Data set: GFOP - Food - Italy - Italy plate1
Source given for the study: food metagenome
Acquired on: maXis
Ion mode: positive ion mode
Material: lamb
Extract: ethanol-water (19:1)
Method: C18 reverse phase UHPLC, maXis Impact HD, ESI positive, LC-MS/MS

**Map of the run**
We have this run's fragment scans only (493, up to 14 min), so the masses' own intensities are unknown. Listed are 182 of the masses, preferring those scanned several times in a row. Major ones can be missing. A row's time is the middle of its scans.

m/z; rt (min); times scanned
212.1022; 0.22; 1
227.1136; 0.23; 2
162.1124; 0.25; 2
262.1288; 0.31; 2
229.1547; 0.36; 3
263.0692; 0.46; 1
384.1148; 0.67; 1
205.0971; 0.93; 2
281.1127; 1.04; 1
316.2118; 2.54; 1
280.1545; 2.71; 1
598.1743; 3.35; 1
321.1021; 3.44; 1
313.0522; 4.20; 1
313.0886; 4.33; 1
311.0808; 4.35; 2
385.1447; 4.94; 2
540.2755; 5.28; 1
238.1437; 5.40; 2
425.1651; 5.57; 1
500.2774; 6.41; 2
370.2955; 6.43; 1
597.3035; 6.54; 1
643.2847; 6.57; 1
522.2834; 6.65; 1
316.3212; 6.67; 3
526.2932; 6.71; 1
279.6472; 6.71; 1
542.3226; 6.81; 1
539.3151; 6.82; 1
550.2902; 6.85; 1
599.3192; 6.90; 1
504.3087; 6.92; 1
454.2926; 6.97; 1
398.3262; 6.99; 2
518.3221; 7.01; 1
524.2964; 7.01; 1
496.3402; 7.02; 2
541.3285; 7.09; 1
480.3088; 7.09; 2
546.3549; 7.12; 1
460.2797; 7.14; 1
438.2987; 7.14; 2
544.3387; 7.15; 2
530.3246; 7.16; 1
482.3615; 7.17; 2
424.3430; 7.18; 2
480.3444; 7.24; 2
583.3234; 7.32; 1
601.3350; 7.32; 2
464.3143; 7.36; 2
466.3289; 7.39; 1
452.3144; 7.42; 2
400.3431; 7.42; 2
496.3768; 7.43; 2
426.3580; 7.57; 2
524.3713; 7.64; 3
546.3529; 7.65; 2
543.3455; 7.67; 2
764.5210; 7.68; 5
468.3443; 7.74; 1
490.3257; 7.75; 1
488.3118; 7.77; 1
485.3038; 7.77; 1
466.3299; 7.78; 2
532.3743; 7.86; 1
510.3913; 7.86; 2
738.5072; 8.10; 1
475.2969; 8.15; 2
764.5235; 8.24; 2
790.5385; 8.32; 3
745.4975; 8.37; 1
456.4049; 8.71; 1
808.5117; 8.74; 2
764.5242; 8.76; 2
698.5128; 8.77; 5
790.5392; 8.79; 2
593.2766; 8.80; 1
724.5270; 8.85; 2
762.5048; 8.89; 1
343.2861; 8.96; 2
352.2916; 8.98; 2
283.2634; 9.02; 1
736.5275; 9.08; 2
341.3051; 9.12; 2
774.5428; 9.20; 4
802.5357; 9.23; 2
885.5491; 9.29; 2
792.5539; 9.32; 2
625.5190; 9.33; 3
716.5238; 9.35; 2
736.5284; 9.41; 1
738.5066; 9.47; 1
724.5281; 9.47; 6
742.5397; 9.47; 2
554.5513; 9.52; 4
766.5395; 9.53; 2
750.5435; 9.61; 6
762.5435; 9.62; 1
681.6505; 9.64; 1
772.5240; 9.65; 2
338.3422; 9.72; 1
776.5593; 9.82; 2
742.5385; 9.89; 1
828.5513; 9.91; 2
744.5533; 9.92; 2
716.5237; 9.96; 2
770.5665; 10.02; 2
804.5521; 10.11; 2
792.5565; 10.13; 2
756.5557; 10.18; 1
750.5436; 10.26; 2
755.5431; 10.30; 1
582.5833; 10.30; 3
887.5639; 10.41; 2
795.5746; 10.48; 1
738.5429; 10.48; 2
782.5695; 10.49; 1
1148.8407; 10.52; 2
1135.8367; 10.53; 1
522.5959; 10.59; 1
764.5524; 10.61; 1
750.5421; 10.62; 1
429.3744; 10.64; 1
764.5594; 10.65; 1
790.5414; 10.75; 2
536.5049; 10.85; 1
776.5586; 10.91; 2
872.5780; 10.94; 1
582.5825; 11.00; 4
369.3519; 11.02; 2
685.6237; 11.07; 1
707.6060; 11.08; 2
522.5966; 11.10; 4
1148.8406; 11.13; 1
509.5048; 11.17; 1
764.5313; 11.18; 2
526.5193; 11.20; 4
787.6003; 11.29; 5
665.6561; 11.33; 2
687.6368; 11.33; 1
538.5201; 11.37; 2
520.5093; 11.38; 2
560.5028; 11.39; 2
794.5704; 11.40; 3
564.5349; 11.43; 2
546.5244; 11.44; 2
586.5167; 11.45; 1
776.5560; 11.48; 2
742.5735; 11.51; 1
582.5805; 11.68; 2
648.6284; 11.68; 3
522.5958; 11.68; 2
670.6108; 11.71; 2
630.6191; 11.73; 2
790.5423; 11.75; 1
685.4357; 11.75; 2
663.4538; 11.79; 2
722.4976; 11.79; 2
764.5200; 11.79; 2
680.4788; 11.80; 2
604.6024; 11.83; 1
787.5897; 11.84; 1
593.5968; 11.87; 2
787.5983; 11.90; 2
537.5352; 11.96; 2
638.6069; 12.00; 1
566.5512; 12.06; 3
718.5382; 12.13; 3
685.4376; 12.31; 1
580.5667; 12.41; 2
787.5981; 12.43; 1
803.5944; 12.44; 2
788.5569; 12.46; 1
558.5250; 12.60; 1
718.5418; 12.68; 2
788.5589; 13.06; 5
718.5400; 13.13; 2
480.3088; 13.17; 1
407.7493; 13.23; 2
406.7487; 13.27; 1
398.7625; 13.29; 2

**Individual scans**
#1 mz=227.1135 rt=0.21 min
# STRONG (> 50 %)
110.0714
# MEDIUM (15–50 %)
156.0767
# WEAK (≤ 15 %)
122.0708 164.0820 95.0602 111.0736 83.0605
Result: Putatively Carnosine (C9H14N4O3, [M+H]+): C(O)(CCN)=NC(Cc1cnc[nH]1)C(=O)O. Belongs to Organic acids and derivatives / Peptidomimetics.
Peak formulas, by exact mass: m/z 164.0820 C8H10N3O+ (loss of CH5NO2); m/z 156.0767 C6H10N3O2+ (loss of C3H5NO); m/z 122.0708 C6H8N3+; m/z 110.0714 C5H8N3+ histidine immonium; m/z 95.0602 C5H7N2+; m/z 83.0605 C4H7N2+ from *Cc1cnc[nH]1

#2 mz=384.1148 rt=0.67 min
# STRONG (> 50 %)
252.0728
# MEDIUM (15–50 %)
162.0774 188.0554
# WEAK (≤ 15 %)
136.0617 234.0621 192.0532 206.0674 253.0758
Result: [M+H]+, C14H17N5O8, O=C(O)CC(Nc1ncnc2c1ncn2C1OC(CO)C(O)C1O)C(=O)O, S-N6-succinyladenosine [level 2].
Peak formulas, by exact mass: m/z 252.0728 C9H10N5O4+ from *n1cnc2c(NC(CC(=O)O)C(=O)O)ncnc21; m/z 234.0621 C9H8N5O3+; m/z 206.0674 C8H8N5O2+; m/z 192.0532 C9H8N2O3+•; m/z 188.0554 C7H10NO5+; m/z 162.0774 C7H8N5+; m/z 136.0617 C5H6N5+ protonated adenine

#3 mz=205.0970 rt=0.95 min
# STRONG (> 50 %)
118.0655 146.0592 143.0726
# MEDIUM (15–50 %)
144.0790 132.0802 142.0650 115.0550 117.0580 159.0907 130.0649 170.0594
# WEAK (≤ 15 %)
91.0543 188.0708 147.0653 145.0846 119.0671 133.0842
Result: Level 2: Tryptophan | C11H12N2O2 | [M+H]+ | NC(Cc1c[nH]c2ccccc12)C(=O)O.
Peak formulas, by exact mass: m/z 188.0708 C11H10NO2+ (loss of NH3); m/z 170.0594 C11H8NO+ (loss of H2O + NH3); m/z 159.0907 C10H11N2+ tryptophan immonium; m/z 146.0592 C9H8NO+ (loss of C2H5NO); m/z 143.0726 C10H9N+•; m/z 142.0650 C10H8N+ (loss of CH5NO2); m/z 132.0802 C9H10N+ from *Cc1c[nH]c2ccccc12; m/z 130.0649 C9H8N+ indolylmethyl (quinolinium); m/z 118.0655 C8H8N+ from *c1c[nH]c2ccccc12; m/z 117.0580 C8H7N+•; m/z 115.0550 C9H7+ (loss of C2H6N2O2); m/z 91.0543 C7H7+

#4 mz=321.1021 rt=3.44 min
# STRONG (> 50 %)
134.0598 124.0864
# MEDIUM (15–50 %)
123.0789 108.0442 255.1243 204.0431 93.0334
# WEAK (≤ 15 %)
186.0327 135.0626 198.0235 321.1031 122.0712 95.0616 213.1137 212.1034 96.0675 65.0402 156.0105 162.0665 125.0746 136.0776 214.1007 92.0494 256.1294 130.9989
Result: [M+H]+, C14H16N4O3S, S(=O)(=O)(Nc1nc(C)cc(C)n1)c1ccc(NC(C)=O)cc1, N4-Acetylsulfamethazine [level 2].
Peak formulas, by exact mass: m/z 321.1031 C14H17N4O3S+ precursor; m/z 255.1243 C14H15N4O+ (loss of H2O2S); m/z 213.1137 C12H13N4+; m/z 212.1034 C9H14N3O3+; m/z 186.0327 C6H8N3O2S+ from *S(=O)(=O)Nc1nc(C)cc(C)n1; m/z 162.0665 C8H8N3O+; m/z 156.0105 C6H6NO2S+; m/z 134.0598 C8H8NO+ from *c1ccc(NC(C)=O)cc1; m/z 124.0864 C6H10N3+ from *Nc1nc(C)cc(C)n1; m/z 123.0789 C6H9N3+•; m/z 122.0712 C6H8N3+ from *Nc1nc(C)cc(C)n1; m/z 108.0442 C6H6NO+; m/z 93.0334 C6H5O+; m/z 92.0494 C6H6N+

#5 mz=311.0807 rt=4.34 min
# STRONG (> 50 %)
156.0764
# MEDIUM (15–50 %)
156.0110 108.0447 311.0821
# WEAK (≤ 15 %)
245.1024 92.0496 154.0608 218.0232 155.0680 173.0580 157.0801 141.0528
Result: Likely Sulfadimethoxine, COc1cc(NS(=O)(=O)c2ccc(N)cc2)nc(OC)n1 (C12H14N4O4S, [M+H]+). Class: Benzene and substituted derivatives.
Chance of each structure for C12H14N4O4S [M+H]+: Sulfadimethoxine, COc1cc(NS(=O)(=O)c2ccc(N)cc2)nc(OC)n1, p=0.79; sulphamoprine, COc1cc(OC)nc(NS(=O)(=O)c2ccc(N)cc2)n1, p=0.09; Sulfadoxine, COc1ncnc(NS(=O)(=O)c2ccc(N)cc2)c1OC, p=0.05; none of these, p=0.07
Peak formulas, by exact mass: m/z 311.0821 C12H15N4O4S+ precursor; m/z 245.1024 C12H13N4O2+ (loss of H2O2S); m/z 218.0232 C6H8N3O4S+ from *S(=O)(=O)Nc1cc(OC)nc(OC)n1; m/z 156.0764 C6H10N3O2+ from *Nc1cc(OC)nc(OC)n1; m/z 156.0110 C6H6NO2S+ from *S(=O)(=O)c1ccc(N)cc1; m/z 154.0608 C6H8N3O2+ from *Nc1cc(OC)nc(OC)n1; m/z 108.0447 C6H6NO+; m/z 92.0496 C6H6N+ from *c1ccc(N)cc1

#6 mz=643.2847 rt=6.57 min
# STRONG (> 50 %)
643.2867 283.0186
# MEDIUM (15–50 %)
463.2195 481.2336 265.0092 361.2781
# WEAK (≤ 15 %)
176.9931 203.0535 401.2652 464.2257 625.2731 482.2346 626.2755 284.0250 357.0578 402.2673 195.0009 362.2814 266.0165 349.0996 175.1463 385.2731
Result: Tentatively the lipid LPI 20:4 (C29H49O12P, [M+Na]+).
Peak formulas, by exact mass: m/z 643.2867 C29H49NaO12P+ precursor; m/z 625.2731 C29H47NaO11P+ (loss of H2O); m/z 481.2336 C23H39NaO7P+; m/z 357.0578 C11H18O11P+; m/z 283.0186 C6H13NaO9P+; m/z 265.0092 C6H11NaO8P+; m/z 203.0535 C6H12NaO6+; m/z 176.9931 C3H7NaO5P+

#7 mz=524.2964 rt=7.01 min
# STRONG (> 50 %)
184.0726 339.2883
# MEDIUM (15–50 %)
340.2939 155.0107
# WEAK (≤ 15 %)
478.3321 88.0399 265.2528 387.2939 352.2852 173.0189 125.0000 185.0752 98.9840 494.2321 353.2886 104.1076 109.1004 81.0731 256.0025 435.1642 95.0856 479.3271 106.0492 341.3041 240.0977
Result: Tentatively the lipid LPS 18:1 (C24H46NO9P, [M+H]+).
Peak formulas, by exact mass: m/z 352.2852 C21H38NO3+; m/z 341.3041 C21H41O3+; m/z 339.2883 C21H39O3+; m/z 265.2528 C18H33O+; m/z 155.0107 C3H8O5P+; m/z 125.0000 C2H6O4P+; m/z 109.1004 C8H13+; m/z 106.0492 C3H8NO3+; m/z 104.1076 C5H14NO+; m/z 98.9840 H4O4P+; m/z 95.0856 C7H11+; m/z 88.0399 C3H6NO2+

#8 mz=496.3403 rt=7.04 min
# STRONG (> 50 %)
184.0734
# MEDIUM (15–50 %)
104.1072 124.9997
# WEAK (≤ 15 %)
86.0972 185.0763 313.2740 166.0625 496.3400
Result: Lipid: LPC 16:0 (C24H50NO7P, [M+H]+).
Peak formulas, by exact mass: m/z 496.3400 C24H51NO7P+ precursor; m/z 313.2740 C19H37O3+; m/z 166.0625 C5H13NO3P+; m/z 124.9997 C2H6O4P+; m/z 104.1072 C5H14NO+; m/z 86.0972 C5H12N+

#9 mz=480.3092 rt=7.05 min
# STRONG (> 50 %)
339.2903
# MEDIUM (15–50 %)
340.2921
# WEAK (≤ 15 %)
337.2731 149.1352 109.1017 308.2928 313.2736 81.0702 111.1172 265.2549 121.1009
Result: Lipid: LPE 18:1 (C23H46NO7P, [M+H]+).
Peak formulas, by exact mass: m/z 339.2903 C21H39O3+; m/z 337.2731 C21H37O3+; m/z 313.2736 C19H37O3+; m/z 121.1009 C9H13+; m/z 111.1172 C8H15+; m/z 109.1017 C8H13+; m/z 81.0702 C6H9+

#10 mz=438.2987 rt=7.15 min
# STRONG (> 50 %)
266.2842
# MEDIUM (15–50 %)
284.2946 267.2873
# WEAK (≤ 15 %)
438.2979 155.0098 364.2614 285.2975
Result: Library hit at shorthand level: LPE O-16:1 | C21H44NO6P | [M+H]+.
Peak formulas, by exact mass: m/z 438.2979 C21H45NO6P+ precursor; m/z 364.2614 C18H39NO4P+ (loss of C3H6O2); m/z 284.2946 C18H38NO+; m/z 266.2842 C18H36N+; m/z 155.0098 C3H8O5P+

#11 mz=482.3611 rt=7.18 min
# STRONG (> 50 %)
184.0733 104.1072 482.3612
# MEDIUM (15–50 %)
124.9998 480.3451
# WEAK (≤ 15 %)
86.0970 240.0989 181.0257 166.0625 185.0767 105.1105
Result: LPC O-16:0, C24H52NO6P, [M+H]+ (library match).
Peak formulas, by exact mass: m/z 482.3612 C24H53NO6P+ precursor; m/z 166.0625 C5H13NO3P+; m/z 124.9998 C2H6O4P+; m/z 104.1072 C5H14NO+; m/z 86.0970 C5H12N+

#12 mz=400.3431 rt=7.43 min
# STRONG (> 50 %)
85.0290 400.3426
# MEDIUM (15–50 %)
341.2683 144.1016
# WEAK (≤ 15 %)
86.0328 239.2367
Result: Level 3: CAR 16:0 | C23H45NO4 | [M+H]+.
Peak formulas, by exact mass: m/z 400.3426 C23H46NO4+ precursor; m/z 341.2683 C20H37O4+ (loss of C3H9N); m/z 239.2367 C16H31O+; m/z 144.1016 C7H14NO2+; m/z 85.0290 C4H5O2+

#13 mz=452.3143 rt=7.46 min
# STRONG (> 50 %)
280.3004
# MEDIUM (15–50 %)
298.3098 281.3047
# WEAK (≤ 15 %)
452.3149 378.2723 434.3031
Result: Tentatively the lipid LPE O-17:1 (C22H46NO6P, [M+H]+).
Peak formulas, by exact mass: m/z 452.3149 C22H47NO6P+ precursor; m/z 434.3031 C22H45NO5P+ (loss of H2O); m/z 298.3098 C19H40NO+; m/z 280.3004 C19H38N+

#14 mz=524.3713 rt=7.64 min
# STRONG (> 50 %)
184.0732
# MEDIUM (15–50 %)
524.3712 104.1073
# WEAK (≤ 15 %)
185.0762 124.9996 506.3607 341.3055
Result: Lipid: LPC 18:0 (C26H54NO7P, [M+H]+).
Peak formulas, by exact mass: m/z 524.3712 C26H55NO7P+ precursor; m/z 506.3607 C26H53NO6P+ (loss of H2O); m/z 341.3055 C21H41O3+; m/z 124.9996 C2H6O4P+; m/z 104.1073 C5H14NO+

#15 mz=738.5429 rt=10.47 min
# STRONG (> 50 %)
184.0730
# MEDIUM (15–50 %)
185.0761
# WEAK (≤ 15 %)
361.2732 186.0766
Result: Level 3: PC O-34:5 | C42H76NO7P | [M+H]+.
Peak formulas, by exact mass: m/z 361.2732 C23H37O3+

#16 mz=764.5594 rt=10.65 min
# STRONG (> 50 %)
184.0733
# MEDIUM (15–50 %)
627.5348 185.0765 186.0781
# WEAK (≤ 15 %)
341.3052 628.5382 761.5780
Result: ether phosphatidylcholine; PC O-36:6; C44H78NO7P; [M+H]+.
Peak formulas, by exact mass: m/z 627.5348 C41H71O4+; m/z 341.3052 C21H41O3+

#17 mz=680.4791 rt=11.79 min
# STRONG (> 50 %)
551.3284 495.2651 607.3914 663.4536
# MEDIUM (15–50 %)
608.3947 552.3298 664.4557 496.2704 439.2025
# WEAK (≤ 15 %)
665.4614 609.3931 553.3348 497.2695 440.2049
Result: Likely Tris(2,4-di-tert-butylphenyl)phosphate, CC(C)(C)c1ccc(OP(=O)(Oc2ccc(C(C)(C)C)cc2C(C)(C)C)Oc2ccc(C(C)(C)C)cc2C(C)(C)C)c(C(C)(C)C)c1 (C42H63O4P, [M+NH4]+).
Chance of each structure for C42H63O4P [M+NH4]+: Tris(2,4-di-tert-butylphenyl)phosphate, CC(C)(C)c1ccc(OP(=O)(Oc2ccc(C(C)(C)C)cc2C(C)(C)C)Oc2ccc(C(C)(C)C)cc2C(C)(C)C)c(C(C)(C)C)c1, p=0.80; none of these, p=0.20
Peak formulas, by exact mass: m/z 663.4536 C42H64O4P+ (loss of NH3); m/z 607.3914 C38H56O4P+ (loss of C4H11N); m/z 551.3284 C34H48O4P+; m/z 495.2651 C30H40O4P+; m/z 439.2025 C26H32O4P+

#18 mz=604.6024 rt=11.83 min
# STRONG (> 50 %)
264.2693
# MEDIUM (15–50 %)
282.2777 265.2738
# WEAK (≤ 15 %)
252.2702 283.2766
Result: ceramide; Cer 18:1;O2/22:0; C40H79NO3; [M+H-H2O]+.
Peak formulas, by exact mass: m/z 282.2777 C18H36NO+; m/z 264.2693 C18H34N+

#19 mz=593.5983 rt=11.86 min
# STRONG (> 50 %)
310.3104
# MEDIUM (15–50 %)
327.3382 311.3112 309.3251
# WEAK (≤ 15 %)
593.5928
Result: [M+H]+ of C38H76N2O2; probably CCCCCCCCCCCCCCCCCC(=O)NCCNC(=O)CCCCCCCCCCCCCCCCC or a near isomer.
Peak formulas, by exact mass: m/z 593.5928 C38H77N2O2+ precursor; m/z 327.3382 C20H43N2O+; m/z 310.3104 C20H40NO+; m/z 309.3251 C20H41N2+

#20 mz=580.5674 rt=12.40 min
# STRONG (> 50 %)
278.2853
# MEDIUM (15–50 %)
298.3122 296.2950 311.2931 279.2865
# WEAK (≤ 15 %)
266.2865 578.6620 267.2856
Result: Tentatively the lipid Cer 37:1;O2 (C37H73NO3, [M+H]+).
Peak formulas, by exact mass: m/z 311.2931 C20H39O2+; m/z 296.2950 C19H38NO+; m/z 278.2853 C19H36N+

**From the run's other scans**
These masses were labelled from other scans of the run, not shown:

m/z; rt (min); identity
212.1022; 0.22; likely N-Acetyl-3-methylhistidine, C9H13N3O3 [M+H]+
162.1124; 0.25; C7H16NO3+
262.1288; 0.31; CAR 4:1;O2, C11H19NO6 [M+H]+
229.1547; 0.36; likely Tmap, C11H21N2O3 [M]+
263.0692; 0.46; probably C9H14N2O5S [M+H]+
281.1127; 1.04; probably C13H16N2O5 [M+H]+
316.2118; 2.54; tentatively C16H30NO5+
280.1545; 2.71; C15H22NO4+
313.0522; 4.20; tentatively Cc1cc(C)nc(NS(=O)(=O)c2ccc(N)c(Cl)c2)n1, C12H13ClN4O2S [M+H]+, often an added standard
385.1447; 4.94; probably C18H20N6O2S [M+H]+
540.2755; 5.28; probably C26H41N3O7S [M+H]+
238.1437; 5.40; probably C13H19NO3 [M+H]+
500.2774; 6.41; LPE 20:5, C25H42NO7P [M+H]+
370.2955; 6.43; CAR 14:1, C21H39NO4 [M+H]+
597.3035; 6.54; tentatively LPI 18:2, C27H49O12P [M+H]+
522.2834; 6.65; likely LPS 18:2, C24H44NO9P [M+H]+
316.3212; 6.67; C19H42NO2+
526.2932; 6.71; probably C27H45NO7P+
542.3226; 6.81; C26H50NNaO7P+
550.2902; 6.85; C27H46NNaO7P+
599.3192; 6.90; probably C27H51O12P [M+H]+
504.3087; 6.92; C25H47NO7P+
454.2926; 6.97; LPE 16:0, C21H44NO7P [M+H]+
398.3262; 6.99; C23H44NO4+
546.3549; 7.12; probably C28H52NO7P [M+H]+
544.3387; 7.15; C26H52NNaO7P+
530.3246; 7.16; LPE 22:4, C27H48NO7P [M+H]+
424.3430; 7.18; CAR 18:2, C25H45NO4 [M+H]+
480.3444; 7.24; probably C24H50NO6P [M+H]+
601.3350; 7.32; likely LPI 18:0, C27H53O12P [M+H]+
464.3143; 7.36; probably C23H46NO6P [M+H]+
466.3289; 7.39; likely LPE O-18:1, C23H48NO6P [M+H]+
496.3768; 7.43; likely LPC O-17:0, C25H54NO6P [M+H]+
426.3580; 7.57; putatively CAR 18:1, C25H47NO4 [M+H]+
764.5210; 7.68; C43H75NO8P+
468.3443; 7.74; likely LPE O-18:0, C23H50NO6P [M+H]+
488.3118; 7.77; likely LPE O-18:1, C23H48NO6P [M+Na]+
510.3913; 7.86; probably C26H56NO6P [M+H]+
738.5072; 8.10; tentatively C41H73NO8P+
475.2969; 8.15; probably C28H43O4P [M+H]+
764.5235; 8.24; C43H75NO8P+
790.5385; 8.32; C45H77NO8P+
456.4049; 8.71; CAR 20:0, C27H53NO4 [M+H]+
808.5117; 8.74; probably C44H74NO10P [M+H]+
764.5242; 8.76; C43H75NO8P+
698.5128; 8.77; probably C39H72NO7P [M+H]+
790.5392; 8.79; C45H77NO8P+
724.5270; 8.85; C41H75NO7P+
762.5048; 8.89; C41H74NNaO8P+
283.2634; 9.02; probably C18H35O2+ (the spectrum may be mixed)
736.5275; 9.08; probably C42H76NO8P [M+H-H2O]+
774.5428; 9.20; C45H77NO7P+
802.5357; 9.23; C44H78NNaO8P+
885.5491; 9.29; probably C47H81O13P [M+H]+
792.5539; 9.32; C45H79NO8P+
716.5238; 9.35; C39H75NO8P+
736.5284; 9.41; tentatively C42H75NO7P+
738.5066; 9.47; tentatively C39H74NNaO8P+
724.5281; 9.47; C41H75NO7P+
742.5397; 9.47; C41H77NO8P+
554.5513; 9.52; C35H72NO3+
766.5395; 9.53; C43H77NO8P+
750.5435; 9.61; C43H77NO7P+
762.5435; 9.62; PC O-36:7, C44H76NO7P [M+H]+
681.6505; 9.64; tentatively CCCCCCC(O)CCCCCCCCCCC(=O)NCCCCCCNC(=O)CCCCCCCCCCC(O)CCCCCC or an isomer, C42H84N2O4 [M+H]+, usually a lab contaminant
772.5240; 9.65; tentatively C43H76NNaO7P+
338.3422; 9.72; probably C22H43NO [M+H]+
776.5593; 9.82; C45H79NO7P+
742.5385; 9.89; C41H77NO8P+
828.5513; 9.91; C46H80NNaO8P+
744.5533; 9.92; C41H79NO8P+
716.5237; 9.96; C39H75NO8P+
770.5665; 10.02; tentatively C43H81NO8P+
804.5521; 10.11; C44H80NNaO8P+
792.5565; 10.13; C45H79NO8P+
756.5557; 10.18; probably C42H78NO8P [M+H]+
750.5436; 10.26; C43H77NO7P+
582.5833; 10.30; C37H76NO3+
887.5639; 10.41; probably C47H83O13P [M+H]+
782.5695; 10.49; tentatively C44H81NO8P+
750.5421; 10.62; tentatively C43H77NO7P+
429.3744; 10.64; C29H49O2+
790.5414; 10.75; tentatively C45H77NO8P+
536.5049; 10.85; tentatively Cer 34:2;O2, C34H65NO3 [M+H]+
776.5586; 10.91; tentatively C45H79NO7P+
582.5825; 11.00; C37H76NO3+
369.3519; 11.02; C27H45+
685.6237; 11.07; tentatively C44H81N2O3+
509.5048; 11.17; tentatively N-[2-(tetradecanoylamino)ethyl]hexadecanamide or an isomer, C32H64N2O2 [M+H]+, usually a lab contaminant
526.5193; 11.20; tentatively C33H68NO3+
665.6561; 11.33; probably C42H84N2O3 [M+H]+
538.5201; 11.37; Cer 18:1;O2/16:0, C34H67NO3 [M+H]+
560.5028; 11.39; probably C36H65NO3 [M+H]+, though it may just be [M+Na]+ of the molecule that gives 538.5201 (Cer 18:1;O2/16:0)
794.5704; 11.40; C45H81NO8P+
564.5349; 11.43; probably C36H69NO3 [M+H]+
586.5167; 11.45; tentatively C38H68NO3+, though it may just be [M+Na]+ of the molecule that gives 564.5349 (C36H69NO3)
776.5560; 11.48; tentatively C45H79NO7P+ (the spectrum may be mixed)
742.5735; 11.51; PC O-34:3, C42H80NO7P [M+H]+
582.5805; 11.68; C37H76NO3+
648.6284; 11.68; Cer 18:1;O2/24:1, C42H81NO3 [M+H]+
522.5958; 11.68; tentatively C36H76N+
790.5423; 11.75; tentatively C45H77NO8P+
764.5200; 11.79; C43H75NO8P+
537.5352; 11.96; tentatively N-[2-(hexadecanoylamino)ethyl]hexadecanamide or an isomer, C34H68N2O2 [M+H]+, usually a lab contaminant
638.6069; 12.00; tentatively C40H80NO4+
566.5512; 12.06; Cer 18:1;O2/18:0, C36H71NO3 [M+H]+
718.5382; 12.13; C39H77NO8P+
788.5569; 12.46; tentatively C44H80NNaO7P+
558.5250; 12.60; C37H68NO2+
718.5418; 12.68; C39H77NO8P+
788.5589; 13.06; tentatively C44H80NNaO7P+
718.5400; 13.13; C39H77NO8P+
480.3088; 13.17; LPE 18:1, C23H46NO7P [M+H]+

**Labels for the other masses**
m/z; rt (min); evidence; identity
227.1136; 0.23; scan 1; putatively Carnosine, C9H14N4O3 [M+H]+
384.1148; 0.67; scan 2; putatively S-N6-succinyladenosine, C14H17N5O8 [M+H]+
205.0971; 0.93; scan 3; putatively Tryptophan, C11H12N2O2 [M+H]+
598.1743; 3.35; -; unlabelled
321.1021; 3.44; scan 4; putatively N4-Acetylsulfamethazine, C14H16N4O3S [M+H]+
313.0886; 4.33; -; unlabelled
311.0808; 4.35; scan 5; likely Sulfadimethoxine, C12H14N4O4S [M+H]+, often an added standard
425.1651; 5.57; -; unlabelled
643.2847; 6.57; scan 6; tentatively LPI 20:4, C29H49O12P [M+Na]+
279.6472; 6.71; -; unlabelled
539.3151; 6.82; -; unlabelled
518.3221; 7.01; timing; probably [M+Na]+ of the molecule that gives 496.3402 (LPC 16:0)
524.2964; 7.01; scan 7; tentatively LPS 18:1, C24H46NO9P [M+H]+
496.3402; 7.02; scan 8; LPC 16:0, C24H50NO7P [M+H]+
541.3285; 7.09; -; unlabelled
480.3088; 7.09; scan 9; LPE 18:1, C23H46NO7P [M+H]+
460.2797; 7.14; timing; probably [M+Na]+ of the molecule that gives 438.2987 (putatively LPE O-16:1)
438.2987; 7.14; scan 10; putatively LPE O-16:1, C21H44NO6P [M+H]+
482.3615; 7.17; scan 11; putatively LPC O-16:0, C24H52NO6P [M+H]+
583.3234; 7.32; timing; probably [M+H-H2O]+ of the molecule that gives 601.3350 (likely LPI 18:0)
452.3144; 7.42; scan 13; tentatively LPE O-17:1, C22H46NO6P [M+H]+
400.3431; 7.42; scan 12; CAR 16:0, C23H45NO4 [M+H]+
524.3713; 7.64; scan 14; LPC 18:0, C26H54NO7P [M+H]+
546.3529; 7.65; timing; probably [M+Na]+ of the molecule that gives 524.3713 (LPC 18:0)
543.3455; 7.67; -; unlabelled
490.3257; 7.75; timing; probably [M+Na]+ of the molecule that gives 468.3443 (likely LPE O-18:0)
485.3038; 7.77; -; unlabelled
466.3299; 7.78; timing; probably [M+H]+ of the molecule that gives 488.3118 (likely LPE O-18:1)
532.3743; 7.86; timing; probably [M+Na]+ of the molecule that gives 510.3913 (C26H56NO6P)
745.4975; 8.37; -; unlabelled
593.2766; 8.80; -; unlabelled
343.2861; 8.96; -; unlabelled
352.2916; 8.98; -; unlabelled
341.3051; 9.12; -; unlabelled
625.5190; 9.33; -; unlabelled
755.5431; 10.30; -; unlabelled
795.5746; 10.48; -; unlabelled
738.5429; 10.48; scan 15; PC O-34:5, C42H76NO7P [M+H]+
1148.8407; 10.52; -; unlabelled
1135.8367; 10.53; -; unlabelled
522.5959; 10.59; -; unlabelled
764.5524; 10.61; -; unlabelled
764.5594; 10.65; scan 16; PC O-36:6, C44H78NO7P [M+H]+
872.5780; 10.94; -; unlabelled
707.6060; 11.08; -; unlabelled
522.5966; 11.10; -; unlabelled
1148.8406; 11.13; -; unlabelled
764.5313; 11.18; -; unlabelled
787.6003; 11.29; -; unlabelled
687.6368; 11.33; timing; probably [M+Na]+ of the molecule that gives 665.6561 (C42H84N2O3)
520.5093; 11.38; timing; probably [M+H-H2O]+ of the molecule that gives 538.5201 (Cer 18:1;O2/16:0)
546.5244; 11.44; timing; probably [M+H-H2O]+ of the molecule that gives 564.5349 (C36H69NO3)
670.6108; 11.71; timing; probably [M+Na]+ of the molecule that gives 648.6284 (Cer 18:1;O2/24:1)
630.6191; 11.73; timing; probably [M+H-H2O]+ of the molecule that gives 648.6284 (Cer 18:1;O2/24:1)
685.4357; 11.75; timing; probably [M+Na]+ of the molecule that gives 680.4788 (likely Tris(2,4-di-tert-butylphenyl)phosphate), usually a lab contaminant
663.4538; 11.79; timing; probably [M+H]+ of the molecule that gives 680.4788 (likely Tris(2,4-di-tert-butylphenyl)phosphate), usually a lab contaminant
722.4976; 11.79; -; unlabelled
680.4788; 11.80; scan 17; likely Tris(2,4-di-tert-butylphenyl)phosphate, C42H63O4P [M+NH4]+, usually a lab contaminant
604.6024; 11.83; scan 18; Cer 18:1;O2/22:0, C40H79NO3 [M+H-H2O]+
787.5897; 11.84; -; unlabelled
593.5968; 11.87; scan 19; likely CCCCCCCCCCCCCCCCCC(=O)NCCNC(=O)CCCCCCCCCCCCCCCCC or an isomer, C38H76N2O2 [M+H]+, usually a lab contaminant
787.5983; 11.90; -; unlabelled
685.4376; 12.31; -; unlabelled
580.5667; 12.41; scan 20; tentatively Cer 37:1;O2, C37H73NO3 [M+H]+
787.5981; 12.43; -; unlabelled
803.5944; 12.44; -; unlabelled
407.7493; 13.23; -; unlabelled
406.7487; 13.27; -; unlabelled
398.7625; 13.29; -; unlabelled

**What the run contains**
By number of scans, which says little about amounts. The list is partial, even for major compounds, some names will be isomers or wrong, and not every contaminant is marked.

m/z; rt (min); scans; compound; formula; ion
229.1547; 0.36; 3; likely Tmap; C11H21N2O3; [M]+
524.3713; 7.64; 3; LPC 18:0; C26H54NO7P; [M+H]+
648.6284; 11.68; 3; Cer 18:1;O2/24:1; C42H81NO3; [M+H]+
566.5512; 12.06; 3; Cer 18:1;O2/18:0; C36H71NO3; [M+H]+
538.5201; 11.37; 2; Cer 18:1;O2/16:0; C34H67NO3; [M+H]+
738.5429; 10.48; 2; PC O-34:5; C42H76NO7P; [M+H]+
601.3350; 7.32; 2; likely LPI 18:0; C27H53O12P; [M+H]+
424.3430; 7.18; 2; CAR 18:2; C25H45NO4; [M+H]+
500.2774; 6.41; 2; LPE 20:5; C25H42NO7P; [M+H]+
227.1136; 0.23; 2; putatively Carnosine; C9H14N4O3; [M+H]+
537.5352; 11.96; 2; tentatively N-[2-(hexadecanoylamino)ethyl]hexadecanamide or an isomer, usually a lab contaminant; C34H68N2O2; [M+H]+
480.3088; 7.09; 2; LPE 18:1; C23H46NO7P; [M+H]+
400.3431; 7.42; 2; CAR 16:0; C23H45NO4; [M+H]+
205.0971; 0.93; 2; putatively Tryptophan; C11H12N2O2; [M+H]+
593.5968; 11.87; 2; likely CCCCCCCCCCCCCCCCCC(=O)NCCNC(=O)CCCCCCCCCCCCCCCCC or an isomer, usually a lab contaminant; C38H76N2O2; [M+H]+
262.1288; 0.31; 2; CAR 4:1;O2; C11H19NO6; [M+H]+
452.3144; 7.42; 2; tentatively LPE O-17:1; C22H46NO6P; [M+H]+
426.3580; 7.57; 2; putatively CAR 18:1; C25H47NO4; [M+H]+
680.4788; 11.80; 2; likely Tris(2,4-di-tert-butylphenyl)phosphate, usually a lab contaminant; C42H63O4P; [M+NH4]+
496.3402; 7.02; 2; LPC 16:0; C24H50NO7P; [M+H]+
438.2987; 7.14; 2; putatively LPE O-16:1; C21H44NO6P; [M+H]+
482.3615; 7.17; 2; putatively LPC O-16:0; C24H52NO6P; [M+H]+
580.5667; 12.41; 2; tentatively Cer 37:1;O2; C37H73NO3; [M+H]+
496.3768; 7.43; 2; likely LPC O-17:0; C25H54NO6P; [M+H]+
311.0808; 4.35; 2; likely Sulfadimethoxine, often an added standard; C12H14N4O4S; [M+H]+
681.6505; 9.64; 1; tentatively CCCCCCC(O)CCCCCCCCCCC(=O)NCCCCCCNC(=O)CCCCCCCCCCC(O)CCCCCC or an isomer, usually a lab contaminant; C42H84N2O4; [M+H]+
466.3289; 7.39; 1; likely LPE O-18:1; C23H48NO6P; [M+H]+
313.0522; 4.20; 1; tentatively Cc1cc(C)nc(NS(=O)(=O)c2ccc(N)c(Cl)c2)n1, often an added standard; C12H13ClN4O2S; [M+H]+
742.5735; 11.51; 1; PC O-34:3; C42H80NO7P; [M+H]+
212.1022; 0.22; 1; likely N-Acetyl-3-methylhistidine; C9H13N3O3; [M+H]+
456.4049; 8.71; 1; CAR 20:0; C27H53NO4; [M+H]+
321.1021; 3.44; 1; putatively N4-Acetylsulfamethazine; C14H16N4O3S; [M+H]+
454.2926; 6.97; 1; LPE 16:0; C21H44NO7P; [M+H]+
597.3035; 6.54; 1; tentatively LPI 18:2; C27H49O12P; [M+H]+
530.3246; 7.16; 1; LPE 22:4; C27H48NO7P; [M+H]+
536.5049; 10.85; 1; tentatively Cer 34:2;O2; C34H65NO3; [M+H]+
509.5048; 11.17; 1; tentatively N-[2-(tetradecanoylamino)ethyl]hexadecanamide or an isomer, usually a lab contaminant; C32H64N2O2; [M+H]+
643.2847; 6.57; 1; tentatively LPI 20:4; C29H49O12P; [M+Na]+
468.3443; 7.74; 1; likely LPE O-18:0; C23H50NO6P; [M+H]+
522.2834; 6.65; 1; likely LPS 18:2; C24H44NO9P; [M+H]+
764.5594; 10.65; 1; PC O-36:6; C44H78NO7P; [M+H]+
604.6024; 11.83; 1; Cer 18:1;O2/22:0; C40H79NO3; [M+H-H2O]+
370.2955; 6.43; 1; CAR 14:1; C21H39NO4; [M+H]+
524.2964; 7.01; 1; tentatively LPS 18:1; C24H46NO9P; [M+H]+
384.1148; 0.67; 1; putatively S-N6-succinyladenosine; C14H17N5O8; [M+H]+
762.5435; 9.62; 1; PC O-36:7; C44H76NO7P; [M+H]+